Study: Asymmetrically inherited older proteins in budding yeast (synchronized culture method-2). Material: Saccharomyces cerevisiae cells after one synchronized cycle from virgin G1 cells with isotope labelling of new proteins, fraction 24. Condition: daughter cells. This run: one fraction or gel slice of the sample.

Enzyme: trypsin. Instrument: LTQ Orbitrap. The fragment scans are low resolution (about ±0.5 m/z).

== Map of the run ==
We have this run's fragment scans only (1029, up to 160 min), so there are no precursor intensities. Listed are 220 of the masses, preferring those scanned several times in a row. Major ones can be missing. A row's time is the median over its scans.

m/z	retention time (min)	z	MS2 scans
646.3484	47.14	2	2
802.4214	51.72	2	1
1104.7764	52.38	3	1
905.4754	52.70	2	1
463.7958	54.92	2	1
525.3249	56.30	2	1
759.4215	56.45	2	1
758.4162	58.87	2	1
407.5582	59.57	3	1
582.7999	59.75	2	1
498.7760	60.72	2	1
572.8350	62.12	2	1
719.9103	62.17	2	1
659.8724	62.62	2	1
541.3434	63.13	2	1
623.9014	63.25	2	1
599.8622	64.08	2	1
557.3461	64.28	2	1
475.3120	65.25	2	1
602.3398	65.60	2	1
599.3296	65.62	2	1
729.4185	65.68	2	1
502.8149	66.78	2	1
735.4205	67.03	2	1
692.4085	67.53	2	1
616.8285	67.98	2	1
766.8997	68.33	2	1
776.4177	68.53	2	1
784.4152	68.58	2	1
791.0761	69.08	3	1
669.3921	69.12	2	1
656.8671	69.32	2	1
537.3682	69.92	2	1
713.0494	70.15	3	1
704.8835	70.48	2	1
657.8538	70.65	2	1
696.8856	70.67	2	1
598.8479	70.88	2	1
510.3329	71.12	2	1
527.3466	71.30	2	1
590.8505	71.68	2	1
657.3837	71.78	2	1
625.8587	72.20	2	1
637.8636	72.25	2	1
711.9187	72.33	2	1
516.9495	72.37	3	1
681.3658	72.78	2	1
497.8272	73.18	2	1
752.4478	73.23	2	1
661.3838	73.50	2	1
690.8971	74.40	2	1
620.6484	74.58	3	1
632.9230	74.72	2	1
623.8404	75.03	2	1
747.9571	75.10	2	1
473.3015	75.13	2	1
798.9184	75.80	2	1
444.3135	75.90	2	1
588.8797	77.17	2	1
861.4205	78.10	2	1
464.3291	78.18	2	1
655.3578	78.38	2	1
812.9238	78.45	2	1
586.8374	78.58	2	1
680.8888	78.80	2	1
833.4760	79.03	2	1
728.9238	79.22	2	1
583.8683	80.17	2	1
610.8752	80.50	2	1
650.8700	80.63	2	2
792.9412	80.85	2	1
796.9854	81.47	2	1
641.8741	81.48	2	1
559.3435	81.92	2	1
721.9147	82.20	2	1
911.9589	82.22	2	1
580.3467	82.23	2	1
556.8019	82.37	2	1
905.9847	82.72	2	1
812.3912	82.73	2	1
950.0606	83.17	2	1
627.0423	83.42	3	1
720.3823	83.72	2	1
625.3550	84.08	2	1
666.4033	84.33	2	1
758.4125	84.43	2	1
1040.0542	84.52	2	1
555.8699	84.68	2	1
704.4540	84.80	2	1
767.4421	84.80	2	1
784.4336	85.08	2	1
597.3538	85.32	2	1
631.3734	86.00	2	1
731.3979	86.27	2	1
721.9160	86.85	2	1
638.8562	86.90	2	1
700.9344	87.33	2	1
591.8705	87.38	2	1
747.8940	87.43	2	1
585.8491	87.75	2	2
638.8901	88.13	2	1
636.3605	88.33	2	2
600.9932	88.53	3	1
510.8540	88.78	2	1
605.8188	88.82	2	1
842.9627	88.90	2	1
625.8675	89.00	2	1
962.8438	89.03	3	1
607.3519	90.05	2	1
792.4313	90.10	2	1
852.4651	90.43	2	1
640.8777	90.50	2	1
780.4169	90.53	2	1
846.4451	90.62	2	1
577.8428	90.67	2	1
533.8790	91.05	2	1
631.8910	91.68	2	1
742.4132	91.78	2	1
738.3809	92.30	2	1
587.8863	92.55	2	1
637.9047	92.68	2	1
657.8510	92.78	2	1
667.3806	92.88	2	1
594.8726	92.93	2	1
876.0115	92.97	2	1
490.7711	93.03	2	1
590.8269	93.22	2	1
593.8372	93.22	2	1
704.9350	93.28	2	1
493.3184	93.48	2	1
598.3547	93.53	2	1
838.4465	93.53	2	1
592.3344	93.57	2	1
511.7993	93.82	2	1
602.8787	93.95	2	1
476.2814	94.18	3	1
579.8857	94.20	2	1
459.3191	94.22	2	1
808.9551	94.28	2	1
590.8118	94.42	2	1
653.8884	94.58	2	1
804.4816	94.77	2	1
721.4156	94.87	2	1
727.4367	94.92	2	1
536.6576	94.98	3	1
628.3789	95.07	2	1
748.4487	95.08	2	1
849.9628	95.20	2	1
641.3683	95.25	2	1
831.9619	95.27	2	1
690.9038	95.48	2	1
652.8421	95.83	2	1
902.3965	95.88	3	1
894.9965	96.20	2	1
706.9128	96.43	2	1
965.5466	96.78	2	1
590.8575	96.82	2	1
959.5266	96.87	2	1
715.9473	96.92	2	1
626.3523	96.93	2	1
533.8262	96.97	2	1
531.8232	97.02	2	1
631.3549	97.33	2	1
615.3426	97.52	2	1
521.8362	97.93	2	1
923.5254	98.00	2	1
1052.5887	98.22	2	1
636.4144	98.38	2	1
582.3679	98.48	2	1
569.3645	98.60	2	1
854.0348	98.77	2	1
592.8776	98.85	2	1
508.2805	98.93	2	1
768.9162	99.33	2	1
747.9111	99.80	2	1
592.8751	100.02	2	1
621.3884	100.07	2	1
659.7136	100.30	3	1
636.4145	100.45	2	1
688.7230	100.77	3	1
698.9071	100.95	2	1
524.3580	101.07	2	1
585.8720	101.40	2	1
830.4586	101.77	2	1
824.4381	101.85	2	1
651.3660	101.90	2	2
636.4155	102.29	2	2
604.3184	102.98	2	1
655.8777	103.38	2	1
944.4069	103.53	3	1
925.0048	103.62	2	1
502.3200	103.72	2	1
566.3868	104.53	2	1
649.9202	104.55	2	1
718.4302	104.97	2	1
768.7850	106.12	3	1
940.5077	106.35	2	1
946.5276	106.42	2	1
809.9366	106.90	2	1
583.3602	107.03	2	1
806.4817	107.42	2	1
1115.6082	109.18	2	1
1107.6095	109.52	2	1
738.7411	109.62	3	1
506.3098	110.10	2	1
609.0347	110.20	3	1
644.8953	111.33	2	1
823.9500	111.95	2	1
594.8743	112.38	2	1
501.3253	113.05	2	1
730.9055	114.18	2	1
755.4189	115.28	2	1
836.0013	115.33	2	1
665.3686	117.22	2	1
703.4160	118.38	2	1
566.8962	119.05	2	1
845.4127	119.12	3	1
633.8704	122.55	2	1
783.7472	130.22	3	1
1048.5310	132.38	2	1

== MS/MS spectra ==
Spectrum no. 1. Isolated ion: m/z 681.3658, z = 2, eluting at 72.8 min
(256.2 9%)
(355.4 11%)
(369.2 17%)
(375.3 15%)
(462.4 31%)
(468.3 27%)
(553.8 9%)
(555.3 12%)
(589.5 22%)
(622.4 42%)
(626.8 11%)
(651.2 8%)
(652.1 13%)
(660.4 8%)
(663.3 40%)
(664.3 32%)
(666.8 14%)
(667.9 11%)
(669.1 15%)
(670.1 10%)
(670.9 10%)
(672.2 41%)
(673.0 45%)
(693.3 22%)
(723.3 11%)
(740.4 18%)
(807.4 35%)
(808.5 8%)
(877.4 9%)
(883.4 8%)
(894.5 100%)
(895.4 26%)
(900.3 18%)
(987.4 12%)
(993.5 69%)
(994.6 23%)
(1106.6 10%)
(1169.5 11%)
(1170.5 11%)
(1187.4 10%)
Peaks accounted for: y3 (375.3); y4 (462.4); y5 (622.4); y6 (693.3); y7 (807.4); y8 (894.5); y9 (993.5); y10 (1106.6); y10(2+) (553.8); y11(2+) (589.5); b3 (256.2); b4 (369.2); b5 (468.3); b6 (555.3); b8 (740.4); b9 (900.3); b10 (987.4); b12 (1187.4); y8-NH3 (877.4); b7-H2O (651.2); b8-NH3 (723.3); b9-NH3 (883.4); b12-H2O (1169.5); p-H2O(2+) (672.2); y7 isotope (808.5); y8 isotope (895.4); y9 isotope (994.6)
Candidate: AIAIVSNAC[+57.0215]SSIR
P(correct): 99%
Could also be: n/a
From: Ubiquitin fusion degradation protein 4 (UFD4, P33202)

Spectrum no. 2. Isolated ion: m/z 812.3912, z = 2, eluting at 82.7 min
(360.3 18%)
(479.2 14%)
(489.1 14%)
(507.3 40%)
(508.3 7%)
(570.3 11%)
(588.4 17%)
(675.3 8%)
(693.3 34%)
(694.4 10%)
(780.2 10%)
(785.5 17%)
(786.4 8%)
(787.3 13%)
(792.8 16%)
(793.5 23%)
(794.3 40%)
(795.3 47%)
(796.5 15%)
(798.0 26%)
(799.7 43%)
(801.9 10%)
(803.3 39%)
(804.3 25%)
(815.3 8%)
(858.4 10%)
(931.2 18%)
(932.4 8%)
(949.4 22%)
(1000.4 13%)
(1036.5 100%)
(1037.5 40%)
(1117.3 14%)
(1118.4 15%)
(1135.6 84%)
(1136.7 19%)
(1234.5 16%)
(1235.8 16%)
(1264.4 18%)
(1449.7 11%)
Peaks accounted for: y4 (360.3); y5 (507.3); y6 (693.3); y8 (949.4); y9 (1036.5); y10 (1135.6); y11 (1234.5); b5 (489.1); b6 (588.4); b10 (1117.3); b11 (1264.4); b14 (1449.7); b6-H2O (570.3); b7 or y6-H2O (675.3); y5 isotope (508.3); y6 isotope (694.4); y9 isotope (1037.5); y10 isotope (1136.7)
Candidate: C[+57.0215]TGAVVSQQWFGGAR
P(correct): 99%
Could also be: n/a
From: Delta-1-pyrroline-5-carboxylate dehydrogenase, mitochondrial (PUT2, P07275)

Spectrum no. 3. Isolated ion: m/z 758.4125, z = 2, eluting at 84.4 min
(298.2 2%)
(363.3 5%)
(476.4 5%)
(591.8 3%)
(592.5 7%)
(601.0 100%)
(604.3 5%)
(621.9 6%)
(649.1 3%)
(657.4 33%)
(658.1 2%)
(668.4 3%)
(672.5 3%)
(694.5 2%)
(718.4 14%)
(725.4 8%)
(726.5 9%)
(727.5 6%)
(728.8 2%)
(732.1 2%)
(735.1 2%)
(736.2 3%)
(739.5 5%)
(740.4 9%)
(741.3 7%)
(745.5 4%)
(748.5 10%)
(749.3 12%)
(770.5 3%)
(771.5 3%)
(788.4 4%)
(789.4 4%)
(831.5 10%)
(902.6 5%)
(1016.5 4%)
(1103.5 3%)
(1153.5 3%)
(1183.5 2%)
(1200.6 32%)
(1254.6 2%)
Peaks accounted for: y3 (363.3); y4 (476.4); y5 (604.3); y6 (718.4); y7 (831.5); y8 (902.6); y9 (1016.5); y11 (1200.6); y11(2+) (601.0); y12(2+) (657.4); b11 (1153.5); b12 (1254.6); b3-H2O (298.2); b7-NH3 (668.4); a8 (770.5); p-H2O(2+) (749.3)
Candidate: TTLPSNALNQLTSR
P(correct): 99%
Could also be: n/a
From: Acetolactate synthase catalytic subunit, mitochondrial (ILV2, P07342)

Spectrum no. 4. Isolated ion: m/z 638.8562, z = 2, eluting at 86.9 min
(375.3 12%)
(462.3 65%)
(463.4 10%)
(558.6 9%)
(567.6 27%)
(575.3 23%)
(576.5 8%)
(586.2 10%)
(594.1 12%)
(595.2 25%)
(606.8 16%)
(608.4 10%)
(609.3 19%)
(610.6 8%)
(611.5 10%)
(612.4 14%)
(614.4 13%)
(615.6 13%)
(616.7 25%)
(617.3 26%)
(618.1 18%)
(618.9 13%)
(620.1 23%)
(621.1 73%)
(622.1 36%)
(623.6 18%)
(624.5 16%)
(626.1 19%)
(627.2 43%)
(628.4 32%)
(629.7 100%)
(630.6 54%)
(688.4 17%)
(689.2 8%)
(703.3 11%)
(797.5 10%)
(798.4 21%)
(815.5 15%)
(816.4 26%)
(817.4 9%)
Peaks accounted for: y3 (375.3); y4 (462.3); y5 (575.3); y6 (688.4); y7 (816.4); b8 (815.5); p-H2O(2+) (629.7); y4 isotope (463.4); y5 isotope (576.5); y6 isotope (689.2); y7 isotope (817.4)
Candidate: AANGFQLISTVR
P(correct): 99%
Could also be: n/a
From: Midasin (MDN1, Q12019)

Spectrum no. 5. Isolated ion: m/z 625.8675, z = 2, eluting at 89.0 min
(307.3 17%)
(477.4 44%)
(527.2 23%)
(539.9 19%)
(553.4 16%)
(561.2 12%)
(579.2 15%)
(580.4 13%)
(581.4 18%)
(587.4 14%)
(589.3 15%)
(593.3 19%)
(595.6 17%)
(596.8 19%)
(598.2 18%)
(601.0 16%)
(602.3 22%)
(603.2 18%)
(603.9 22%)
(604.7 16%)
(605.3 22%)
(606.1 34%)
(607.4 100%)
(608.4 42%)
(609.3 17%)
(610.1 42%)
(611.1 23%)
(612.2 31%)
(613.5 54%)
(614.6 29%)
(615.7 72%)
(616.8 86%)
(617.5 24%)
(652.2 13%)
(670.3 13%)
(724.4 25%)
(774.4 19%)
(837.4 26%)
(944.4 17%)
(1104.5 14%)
Peaks accounted for: y6 (724.4); y7 (837.4); y9(2+) (539.9); b5 (527.2); p-H2O(2+) (616.8)
Candidate: ATIQILQGIC[+57.0215]K[+6.0201]
P(correct): 45%
Could also be: something unlisted (55%)
From: DNA-directed RNA polymerase III subunit RPC1 (RPO31, P04051), if the peptide is right

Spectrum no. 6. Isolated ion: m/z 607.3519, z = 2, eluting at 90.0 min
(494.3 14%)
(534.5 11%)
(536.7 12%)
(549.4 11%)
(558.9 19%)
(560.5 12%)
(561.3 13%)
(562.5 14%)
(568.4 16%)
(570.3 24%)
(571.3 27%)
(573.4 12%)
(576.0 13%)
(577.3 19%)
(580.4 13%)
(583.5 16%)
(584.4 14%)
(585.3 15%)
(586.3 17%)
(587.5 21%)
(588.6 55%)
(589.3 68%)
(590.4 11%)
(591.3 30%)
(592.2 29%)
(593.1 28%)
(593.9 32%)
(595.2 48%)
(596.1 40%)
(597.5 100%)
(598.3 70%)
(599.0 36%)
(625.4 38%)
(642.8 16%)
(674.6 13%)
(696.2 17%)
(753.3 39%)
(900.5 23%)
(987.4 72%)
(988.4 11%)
Peaks accounted for: y5 (568.4); y6 (625.4); y8 (753.3); y9 (900.5); y10 (987.4); y10(2+) (494.3); b6 (589.3); b6-H2O (571.3); b6 isotope (590.4); y10 isotope (988.4)
Candidate: LLSFGAGPNPLK
P(correct): 99%
Could also be: n/a
From: MIOREX complex component 2 (COQ11, Q05892)

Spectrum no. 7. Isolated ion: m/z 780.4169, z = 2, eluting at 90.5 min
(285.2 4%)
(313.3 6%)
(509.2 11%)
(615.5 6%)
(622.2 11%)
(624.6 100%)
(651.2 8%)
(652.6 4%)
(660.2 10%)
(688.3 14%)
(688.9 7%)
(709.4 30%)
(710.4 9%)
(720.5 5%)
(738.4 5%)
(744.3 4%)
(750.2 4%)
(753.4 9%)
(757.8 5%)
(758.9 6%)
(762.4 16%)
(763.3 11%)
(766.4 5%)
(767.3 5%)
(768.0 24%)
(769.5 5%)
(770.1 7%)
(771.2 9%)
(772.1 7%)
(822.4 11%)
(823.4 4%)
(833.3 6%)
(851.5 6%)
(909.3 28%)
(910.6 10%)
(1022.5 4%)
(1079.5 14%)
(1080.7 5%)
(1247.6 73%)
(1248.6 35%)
Peaks accounted for: y4 (509.2); y5 (622.2); y6 (709.4); y7 (822.4); y8 (909.3); y9 (1022.5); y10 (1079.5); y12 (1247.6); y12(2+) (624.6); y13(2+) (660.2); y14(2+) (688.3); b4 (313.3); b9 (738.4); b10 (851.5); a4 (285.2); a11 (910.6); p-H2O(2+) (771.2); y6 isotope (710.4); y10 isotope (1080.7); y12 isotope (1248.6)
Candidate: AIGAPAGLSISLC[+57.0215]SSR
P(correct): 99%
Could also be: n/a
From: Alanine--glyoxylate aminotransferase 1 (AGX1, P43567)

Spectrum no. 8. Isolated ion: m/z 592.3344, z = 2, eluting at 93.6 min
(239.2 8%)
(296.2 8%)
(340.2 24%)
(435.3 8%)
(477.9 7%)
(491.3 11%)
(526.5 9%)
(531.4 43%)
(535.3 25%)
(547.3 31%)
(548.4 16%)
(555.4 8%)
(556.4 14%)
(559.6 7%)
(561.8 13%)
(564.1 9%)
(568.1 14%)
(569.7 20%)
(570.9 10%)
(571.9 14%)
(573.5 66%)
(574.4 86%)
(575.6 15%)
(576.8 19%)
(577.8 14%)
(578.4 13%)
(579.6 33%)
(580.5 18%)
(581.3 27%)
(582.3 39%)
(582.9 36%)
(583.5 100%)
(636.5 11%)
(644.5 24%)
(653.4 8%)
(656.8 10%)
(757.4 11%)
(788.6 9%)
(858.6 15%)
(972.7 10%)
Peaks accounted for: y4 (531.4); y5 (644.5); y6 (757.4); y7 (858.6); y8 (972.7); y9(2+) (535.3); b6 (653.4); y8-H2O(2+) (477.9); b6-NH3 (636.5); p-H2O(2+) (583.5)
Candidate: NPNTLIWLGR
P(correct): 99%
Could also be: n/a
From: Actin patches distal protein 1 (APD1, P38281)

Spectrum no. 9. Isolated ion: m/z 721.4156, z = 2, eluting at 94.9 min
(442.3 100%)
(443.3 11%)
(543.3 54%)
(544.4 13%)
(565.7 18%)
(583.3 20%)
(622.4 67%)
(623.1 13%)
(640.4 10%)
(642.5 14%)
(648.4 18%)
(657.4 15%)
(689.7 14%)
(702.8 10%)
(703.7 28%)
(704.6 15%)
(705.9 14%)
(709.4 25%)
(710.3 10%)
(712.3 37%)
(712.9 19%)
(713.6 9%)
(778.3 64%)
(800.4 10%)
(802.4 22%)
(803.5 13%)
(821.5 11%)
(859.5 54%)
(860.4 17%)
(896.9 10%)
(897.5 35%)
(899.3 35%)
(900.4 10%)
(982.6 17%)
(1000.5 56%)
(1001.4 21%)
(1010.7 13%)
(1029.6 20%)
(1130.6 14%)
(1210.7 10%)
Peaks accounted for: y4 (442.3); y5 (543.3); y6 (642.5); y7 (802.4); y8 (859.5); y10 (1029.6); y11 (1130.6); b6 (583.3); b7 (640.4); b8 (800.4); b10 (1000.5); b12 (1210.7); b10-H2O (982.6); y12(2+) or b7-H2O (622.4); p-H2O(2+) (712.3); y4 isotope (443.3); y5 isotope (544.4); y7 isotope (803.5); y8 isotope (860.4); b10 isotope (1001.4)
Candidate: VVITGLGC[+57.0215]VTPLGR
P(correct): 99%
Could also be: n/a
From: 3-oxoacyl-[acyl-carrier-protein] synthase homolog (CEM1, P39525)

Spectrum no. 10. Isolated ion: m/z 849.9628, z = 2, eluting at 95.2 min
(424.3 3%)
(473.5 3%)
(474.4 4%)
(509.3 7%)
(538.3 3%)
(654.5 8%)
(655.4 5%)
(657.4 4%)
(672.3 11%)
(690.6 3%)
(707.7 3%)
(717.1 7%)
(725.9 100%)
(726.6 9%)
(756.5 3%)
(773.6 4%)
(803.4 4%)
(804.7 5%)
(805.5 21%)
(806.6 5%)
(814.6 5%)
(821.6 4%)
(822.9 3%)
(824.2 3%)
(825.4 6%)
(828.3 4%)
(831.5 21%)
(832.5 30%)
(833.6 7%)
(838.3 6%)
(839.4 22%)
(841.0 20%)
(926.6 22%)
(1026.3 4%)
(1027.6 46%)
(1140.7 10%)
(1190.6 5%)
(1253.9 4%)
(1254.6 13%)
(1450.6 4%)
Peaks accounted for: y7 (839.4); y8 (926.6); y9 (1027.6); y10 (1140.7); y11 (1254.6); y13(2+) (725.9); b6 (672.3); y7-H2O (821.6); b6-H2O (654.5); b7-NH3 (756.5); a8 (832.5); p-H2O(2+) (841.0)
Candidate: FTPVNITSPNLSFQK[+6.0201]
P(correct): 90%
Could also be: n/a
From: Inositol hexakisphosphate and diphosphoinositol-pentakisphosphate kinase (VIP1, Q06685)

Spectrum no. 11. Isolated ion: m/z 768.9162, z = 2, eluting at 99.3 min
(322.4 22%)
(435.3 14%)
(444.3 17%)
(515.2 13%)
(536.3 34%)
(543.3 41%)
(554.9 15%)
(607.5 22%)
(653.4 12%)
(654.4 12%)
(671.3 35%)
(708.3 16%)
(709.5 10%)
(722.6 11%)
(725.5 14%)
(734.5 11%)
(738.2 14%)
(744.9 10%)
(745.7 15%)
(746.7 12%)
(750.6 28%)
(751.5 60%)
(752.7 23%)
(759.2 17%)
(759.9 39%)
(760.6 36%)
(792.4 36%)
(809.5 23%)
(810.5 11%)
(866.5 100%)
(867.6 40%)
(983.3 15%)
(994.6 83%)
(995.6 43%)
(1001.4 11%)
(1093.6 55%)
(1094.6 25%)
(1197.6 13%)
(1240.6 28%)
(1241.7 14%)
Peaks accounted for: y2 (322.4); y3 (435.3); y4 (536.3); y5 (607.5); y6 (708.3); y7 (809.5); y8 (866.5); y9 (994.6); y10 (1093.6); y11 (1240.6); b5 (444.3); b6 (543.3); b7 (671.3); b11 (1001.4); y7-NH3 (792.4); b7-H2O (653.4); b13-H2O (1197.6); a6 (515.2); p-H2O(2+) (759.9); y7 isotope (810.5); y8 isotope (867.6); y9 isotope (995.6); y10 isotope (1094.6); y11 isotope (1241.7)
Candidate: GPAAFVQGTTATIFR
P(correct): 99%
Could also be: n/a
From: Uncharacterized mitochondrial carrier YFR045W (YFR045W, P43617) (or a close relative)

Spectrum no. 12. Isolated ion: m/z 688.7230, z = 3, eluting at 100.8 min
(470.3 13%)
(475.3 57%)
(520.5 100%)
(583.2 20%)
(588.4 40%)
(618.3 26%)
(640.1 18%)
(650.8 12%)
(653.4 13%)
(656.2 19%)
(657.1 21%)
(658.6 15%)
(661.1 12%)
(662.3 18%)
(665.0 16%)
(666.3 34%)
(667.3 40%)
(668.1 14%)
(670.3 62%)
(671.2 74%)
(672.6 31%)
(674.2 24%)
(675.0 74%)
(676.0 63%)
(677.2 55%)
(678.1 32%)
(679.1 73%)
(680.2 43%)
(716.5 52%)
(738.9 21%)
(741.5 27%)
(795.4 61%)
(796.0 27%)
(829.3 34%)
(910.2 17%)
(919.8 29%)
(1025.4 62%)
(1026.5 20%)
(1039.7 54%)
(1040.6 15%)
Peaks accounted for: y4 (475.3); y5 (588.4); y6 (716.5); y9 (1039.7); y9(2+) (520.5); y13(2+) (741.5); y17(2+) (919.8); b5 (470.3); b12(2+) (618.3); b13(2+) (675.0); b14(2+) (738.9); b15(2+) (795.4); b17(2+) (910.2); y9 isotope (1040.6)
Candidate: IIAATIENAQPILQIDNAR
P(correct): 99%
Could also be: n/a
From: Keratin, type I cytoskeletal 16 (KRT16, P08779, Homo sapiens) (or a close relative), a common contaminant

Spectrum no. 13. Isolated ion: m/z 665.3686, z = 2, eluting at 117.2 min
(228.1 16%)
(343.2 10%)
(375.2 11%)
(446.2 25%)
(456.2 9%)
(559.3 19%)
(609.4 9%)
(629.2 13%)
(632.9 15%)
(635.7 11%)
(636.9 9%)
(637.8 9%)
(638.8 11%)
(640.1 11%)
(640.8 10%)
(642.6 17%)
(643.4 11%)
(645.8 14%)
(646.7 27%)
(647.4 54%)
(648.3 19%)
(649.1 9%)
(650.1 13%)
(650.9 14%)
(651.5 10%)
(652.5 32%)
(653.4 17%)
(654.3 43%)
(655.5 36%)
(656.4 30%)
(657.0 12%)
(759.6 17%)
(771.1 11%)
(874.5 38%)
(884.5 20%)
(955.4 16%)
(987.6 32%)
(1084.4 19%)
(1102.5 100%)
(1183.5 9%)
Peaks accounted for: y3 (375.2); y4 (446.2); y5 (559.3); y8 (874.5); y9 (987.6); y10 (1102.5); b2 (228.1); b3 (343.2); b4 (456.2); b8 (884.5); b9 (955.4); b10 (1084.4); b11 (1183.5)
Candidate: NLDLDSIIAEVK
P(correct): 99%
Could also be: n/a
From: Keratin, type II cytoskeletal 2 epidermal (KRT2, P35908, Homo sapiens) (or a close relative), a common contaminant

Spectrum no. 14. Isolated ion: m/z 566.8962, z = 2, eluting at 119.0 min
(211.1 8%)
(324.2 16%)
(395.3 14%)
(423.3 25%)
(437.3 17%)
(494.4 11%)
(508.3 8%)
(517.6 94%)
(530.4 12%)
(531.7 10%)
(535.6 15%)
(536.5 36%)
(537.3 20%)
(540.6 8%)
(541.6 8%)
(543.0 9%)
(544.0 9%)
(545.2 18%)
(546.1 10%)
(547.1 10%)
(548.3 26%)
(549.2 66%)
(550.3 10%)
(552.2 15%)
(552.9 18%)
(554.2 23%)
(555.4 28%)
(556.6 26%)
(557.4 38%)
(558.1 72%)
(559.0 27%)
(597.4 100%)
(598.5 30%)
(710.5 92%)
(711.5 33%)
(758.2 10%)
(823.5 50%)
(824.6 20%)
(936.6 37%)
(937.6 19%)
Peaks accounted for: y5 (597.4); y6 (710.5); y7 (823.5); y8 (936.6); y9(2+) (517.6); b4 (423.3); b5 (536.5); a4 (395.3); p-H2O(2+) (558.1); y5 isotope (598.5); y6 isotope (711.5); y7 isotope (824.6); y8 isotope (937.6)
Candidate: VPLILPLIVR
P(correct): 99%
Could also be: n/a
From: Importin beta-like protein KAP120 (KAP120, Q02932)

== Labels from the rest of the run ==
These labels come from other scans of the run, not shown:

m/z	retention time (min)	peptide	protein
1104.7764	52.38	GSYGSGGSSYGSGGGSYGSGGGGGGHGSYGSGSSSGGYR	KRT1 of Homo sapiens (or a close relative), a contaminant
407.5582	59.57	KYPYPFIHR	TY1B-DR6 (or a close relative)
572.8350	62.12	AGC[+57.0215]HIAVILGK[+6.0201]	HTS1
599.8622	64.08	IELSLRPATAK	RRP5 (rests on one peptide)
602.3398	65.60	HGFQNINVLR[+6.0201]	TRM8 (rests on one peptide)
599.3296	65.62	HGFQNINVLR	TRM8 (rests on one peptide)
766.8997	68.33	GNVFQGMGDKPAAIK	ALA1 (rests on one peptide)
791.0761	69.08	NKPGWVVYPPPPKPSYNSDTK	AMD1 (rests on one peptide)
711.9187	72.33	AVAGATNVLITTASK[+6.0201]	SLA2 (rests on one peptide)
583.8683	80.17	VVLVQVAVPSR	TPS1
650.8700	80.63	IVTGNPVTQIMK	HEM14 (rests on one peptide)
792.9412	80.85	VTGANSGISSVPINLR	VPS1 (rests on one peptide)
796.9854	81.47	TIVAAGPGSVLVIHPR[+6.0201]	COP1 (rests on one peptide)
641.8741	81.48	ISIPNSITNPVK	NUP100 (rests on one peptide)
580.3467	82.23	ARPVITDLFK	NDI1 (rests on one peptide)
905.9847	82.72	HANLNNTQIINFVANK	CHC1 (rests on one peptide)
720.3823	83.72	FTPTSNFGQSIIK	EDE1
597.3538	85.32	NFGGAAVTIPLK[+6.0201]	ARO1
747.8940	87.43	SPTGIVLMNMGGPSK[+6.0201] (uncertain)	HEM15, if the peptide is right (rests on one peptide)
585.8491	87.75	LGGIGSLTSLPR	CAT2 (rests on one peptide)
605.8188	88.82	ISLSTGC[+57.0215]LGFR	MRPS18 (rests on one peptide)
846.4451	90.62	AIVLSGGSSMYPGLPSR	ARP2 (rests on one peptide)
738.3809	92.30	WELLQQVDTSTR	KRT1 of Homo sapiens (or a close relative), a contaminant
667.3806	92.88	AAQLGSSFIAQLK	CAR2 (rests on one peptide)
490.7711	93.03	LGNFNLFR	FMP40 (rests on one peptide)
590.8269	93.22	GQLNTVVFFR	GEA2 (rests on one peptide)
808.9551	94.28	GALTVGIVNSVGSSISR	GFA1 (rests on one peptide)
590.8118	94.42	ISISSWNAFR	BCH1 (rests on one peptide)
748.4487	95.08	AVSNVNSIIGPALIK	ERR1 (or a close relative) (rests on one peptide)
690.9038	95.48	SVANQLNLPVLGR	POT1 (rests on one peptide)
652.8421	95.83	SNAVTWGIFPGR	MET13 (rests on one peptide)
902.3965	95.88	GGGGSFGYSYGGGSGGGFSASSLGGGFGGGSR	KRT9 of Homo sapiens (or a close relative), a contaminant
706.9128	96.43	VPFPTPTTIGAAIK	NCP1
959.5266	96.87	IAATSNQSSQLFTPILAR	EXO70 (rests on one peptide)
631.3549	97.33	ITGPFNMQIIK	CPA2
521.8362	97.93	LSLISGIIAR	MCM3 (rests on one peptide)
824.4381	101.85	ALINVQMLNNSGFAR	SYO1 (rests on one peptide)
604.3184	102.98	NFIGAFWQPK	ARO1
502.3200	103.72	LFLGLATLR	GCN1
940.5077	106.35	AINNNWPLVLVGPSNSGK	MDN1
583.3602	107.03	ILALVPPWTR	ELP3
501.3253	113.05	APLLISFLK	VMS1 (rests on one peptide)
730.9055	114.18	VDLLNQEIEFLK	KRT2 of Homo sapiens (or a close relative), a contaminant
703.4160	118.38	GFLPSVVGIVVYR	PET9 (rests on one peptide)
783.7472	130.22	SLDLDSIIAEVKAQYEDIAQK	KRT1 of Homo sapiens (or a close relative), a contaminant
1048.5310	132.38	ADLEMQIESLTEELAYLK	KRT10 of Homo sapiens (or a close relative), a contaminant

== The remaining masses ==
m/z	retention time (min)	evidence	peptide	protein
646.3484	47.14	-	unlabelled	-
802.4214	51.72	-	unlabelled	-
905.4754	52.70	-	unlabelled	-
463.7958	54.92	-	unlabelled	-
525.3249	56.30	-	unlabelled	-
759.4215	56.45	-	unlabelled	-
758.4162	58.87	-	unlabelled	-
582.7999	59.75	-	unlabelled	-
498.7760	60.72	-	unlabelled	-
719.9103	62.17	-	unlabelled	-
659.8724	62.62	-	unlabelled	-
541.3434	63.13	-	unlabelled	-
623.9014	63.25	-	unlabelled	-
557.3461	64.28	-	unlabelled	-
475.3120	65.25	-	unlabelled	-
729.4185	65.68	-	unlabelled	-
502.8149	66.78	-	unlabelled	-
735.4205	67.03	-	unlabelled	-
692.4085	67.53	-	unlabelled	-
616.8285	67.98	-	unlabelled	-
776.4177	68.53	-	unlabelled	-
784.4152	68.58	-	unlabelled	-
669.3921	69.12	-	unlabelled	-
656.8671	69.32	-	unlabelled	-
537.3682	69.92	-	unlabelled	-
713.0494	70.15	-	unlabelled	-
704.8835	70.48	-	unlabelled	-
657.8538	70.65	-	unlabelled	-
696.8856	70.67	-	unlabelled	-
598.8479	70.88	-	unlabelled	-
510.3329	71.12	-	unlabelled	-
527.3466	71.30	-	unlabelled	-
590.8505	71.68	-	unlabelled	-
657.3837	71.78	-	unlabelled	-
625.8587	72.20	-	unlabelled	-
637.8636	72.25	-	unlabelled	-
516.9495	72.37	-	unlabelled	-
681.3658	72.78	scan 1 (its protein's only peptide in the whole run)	AIAIVSNAC[+57.0215]SSIR	UFD4 (rests on one peptide)
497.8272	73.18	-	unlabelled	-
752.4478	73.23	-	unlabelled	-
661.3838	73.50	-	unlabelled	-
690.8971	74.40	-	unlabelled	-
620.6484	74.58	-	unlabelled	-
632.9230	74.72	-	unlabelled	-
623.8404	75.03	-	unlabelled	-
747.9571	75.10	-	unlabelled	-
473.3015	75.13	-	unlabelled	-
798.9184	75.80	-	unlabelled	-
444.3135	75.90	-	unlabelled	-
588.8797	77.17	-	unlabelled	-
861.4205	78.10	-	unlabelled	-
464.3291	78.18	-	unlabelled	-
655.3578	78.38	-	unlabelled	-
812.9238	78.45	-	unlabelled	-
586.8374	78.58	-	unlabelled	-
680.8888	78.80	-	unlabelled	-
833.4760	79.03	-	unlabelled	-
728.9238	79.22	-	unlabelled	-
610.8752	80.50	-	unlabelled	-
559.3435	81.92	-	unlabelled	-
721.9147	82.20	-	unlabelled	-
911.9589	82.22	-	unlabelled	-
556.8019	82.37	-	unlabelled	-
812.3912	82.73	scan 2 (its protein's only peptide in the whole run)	C[+57.0215]TGAVVSQQWFGGAR	PUT2 (rests on one peptide)
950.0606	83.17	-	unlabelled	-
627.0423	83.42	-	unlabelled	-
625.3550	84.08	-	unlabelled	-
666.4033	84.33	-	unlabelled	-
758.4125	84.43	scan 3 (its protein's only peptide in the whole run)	TTLPSNALNQLTSR	ILV2 (rests on one peptide)
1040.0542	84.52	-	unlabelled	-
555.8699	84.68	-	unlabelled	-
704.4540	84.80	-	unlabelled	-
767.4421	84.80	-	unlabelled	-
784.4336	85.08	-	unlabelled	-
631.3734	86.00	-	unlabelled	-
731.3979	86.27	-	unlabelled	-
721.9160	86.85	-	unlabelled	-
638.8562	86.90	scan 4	AANGFQLISTVR	MDN1
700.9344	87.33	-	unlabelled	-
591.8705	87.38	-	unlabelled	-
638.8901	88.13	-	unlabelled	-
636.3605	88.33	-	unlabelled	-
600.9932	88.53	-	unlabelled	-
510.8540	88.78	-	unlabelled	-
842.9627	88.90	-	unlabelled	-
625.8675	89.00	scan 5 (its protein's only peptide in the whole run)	ATIQILQGIC[+57.0215]K[+6.0201] (only a guess)	RPO31, if the peptide is right (rests on one peptide)
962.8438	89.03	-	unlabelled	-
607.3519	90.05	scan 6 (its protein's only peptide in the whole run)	LLSFGAGPNPLK	COQ11 (rests on one peptide)
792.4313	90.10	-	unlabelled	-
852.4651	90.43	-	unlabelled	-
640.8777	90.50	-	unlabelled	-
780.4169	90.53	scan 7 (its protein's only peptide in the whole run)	AIGAPAGLSISLC[+57.0215]SSR	AGX1 (rests on one peptide)
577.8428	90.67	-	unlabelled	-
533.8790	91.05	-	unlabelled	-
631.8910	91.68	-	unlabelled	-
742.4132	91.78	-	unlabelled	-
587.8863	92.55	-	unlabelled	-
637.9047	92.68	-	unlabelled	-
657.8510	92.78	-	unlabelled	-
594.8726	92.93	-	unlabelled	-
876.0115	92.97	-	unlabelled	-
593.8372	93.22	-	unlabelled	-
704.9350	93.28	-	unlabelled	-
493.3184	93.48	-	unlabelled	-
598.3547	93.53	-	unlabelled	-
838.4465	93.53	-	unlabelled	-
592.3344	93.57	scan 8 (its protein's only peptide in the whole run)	NPNTLIWLGR	APD1 (rests on one peptide)
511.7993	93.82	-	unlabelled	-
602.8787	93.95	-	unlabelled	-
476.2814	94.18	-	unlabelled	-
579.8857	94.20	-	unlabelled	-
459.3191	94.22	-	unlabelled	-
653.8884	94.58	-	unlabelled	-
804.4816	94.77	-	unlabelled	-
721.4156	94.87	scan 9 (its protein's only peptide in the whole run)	VVITGLGC[+57.0215]VTPLGR	CEM1 (rests on one peptide)
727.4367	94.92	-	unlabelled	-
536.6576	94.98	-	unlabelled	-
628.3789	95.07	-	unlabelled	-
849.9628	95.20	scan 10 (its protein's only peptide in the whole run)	FTPVNITSPNLSFQK[+6.0201]	VIP1 (rests on one peptide)
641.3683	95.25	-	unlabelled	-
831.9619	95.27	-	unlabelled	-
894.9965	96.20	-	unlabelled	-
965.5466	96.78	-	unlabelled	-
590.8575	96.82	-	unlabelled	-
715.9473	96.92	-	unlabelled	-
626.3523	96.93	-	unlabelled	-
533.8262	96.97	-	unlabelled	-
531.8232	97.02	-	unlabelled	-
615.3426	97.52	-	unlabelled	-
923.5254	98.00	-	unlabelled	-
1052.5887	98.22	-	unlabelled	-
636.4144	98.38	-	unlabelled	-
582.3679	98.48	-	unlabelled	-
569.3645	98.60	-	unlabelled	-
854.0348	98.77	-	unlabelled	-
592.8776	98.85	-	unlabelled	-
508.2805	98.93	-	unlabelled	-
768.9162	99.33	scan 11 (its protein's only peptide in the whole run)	GPAAFVQGTTATIFR	YFR045W (or a close relative) (rests on one peptide)
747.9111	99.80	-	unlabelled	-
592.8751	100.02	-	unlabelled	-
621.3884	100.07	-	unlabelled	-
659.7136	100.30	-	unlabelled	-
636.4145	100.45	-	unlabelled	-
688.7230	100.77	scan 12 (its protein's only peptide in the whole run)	IIAATIENAQPILQIDNAR	KRT16 of Homo sapiens (or a close relative), a contaminant (rests on one peptide)
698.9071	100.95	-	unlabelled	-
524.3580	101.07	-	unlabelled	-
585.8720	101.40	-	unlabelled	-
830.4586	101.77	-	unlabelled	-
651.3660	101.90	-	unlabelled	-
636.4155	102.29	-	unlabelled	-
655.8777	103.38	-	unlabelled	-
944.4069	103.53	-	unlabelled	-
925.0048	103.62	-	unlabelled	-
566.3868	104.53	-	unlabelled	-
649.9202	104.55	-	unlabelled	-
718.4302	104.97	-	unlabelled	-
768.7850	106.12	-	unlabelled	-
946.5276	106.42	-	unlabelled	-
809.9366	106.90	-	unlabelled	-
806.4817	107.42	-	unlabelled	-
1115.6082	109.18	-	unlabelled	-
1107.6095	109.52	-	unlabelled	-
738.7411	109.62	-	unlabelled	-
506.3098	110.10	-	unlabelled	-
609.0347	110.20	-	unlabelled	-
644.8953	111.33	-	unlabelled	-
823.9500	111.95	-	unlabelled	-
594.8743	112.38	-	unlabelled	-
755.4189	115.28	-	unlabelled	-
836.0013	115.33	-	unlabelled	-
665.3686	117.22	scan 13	NLDLDSIIAEVK	KRT2 of Homo sapiens (or a close relative), a contaminant
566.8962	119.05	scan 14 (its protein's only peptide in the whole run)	VPLILPLIVR	KAP120 (rests on one peptide)
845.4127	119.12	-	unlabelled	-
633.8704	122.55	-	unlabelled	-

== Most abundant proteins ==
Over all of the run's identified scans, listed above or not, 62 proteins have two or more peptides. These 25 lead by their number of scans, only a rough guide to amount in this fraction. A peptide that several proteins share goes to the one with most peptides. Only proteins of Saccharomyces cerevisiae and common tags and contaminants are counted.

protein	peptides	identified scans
Keratin, type I cytoskeletal 10 (KRT10, P13645, Homo sapiens), a common contaminant	13	25
Keratin, type II cytoskeletal 1 (KRT1, P04264, Homo sapiens), a common contaminant	11	14
Keratin, type II cytoskeletal 2 epidermal (KRT2, P35908, Homo sapiens), a common contaminant	8	12
Enolase 2 (ENO2, P00925)	2	11
Elongation factor 1-alpha (TEF1, P02994)	2	8
Fatty acid synthase subunit beta (FAS1, P07149)	6	6
Fatty acid synthase subunit alpha (FAS2, P19097)	5	6
Magnesium-activated aldehyde dehydrogenase, cytosolic (ALD6, P54115)	3	6
Glyceraldehyde-3-phosphate dehydrogenase 1 (TDH1, P00360)	3	5
Pyruvate kinase 1 (CDC19, P00549)	3	5
Small ribosomal subunit protein uS15 (RPS13, P05756)	3	5
Large ribosomal subunit protein uL11A (RPL12A, P0CX53)	3	5
Small ribosomal subunit protein eS17B (RPS17B, P14127) (or a close relative)	2	5
Large ribosomal subunit protein eL19A (RPL19A, P0CX82)	2	5
Transposon Ty1-DR6 Gag-Pol polyprotein (TY1B-DR6, P0C2I3) (or a close relative)	3	4
NADPH--cytochrome P450 reductase (NCP1, P16603)	3	4
Keratin, type I cytoskeletal 9 (KRT9, P35527, Homo sapiens), a common contaminant	3	4
Keratin, type II cytoskeletal 6A (KRT6A, P02538, Homo sapiens), a common contaminant	3	4
6-phosphogluconate dehydrogenase, decarboxylating 1 (GND1, P38720) (or a close relative)	2	4
Acetyl-CoA carboxylase (ACC1, Q00955)	2	4
ATP-dependent RNA helicase eIF4A (TIF1, P10081)	2	4
Alcohol dehydrogenase 1 (ADH1, P00330)	2	4
Mannose-1-phosphate guanyltransferase (PSA1, P41940)	2	4
Small ribosomal subunit protein uS13A (RPS18A, P0CX55)	2	4
Glutamine--tRNA ligase (GLN4, P13188)	3	3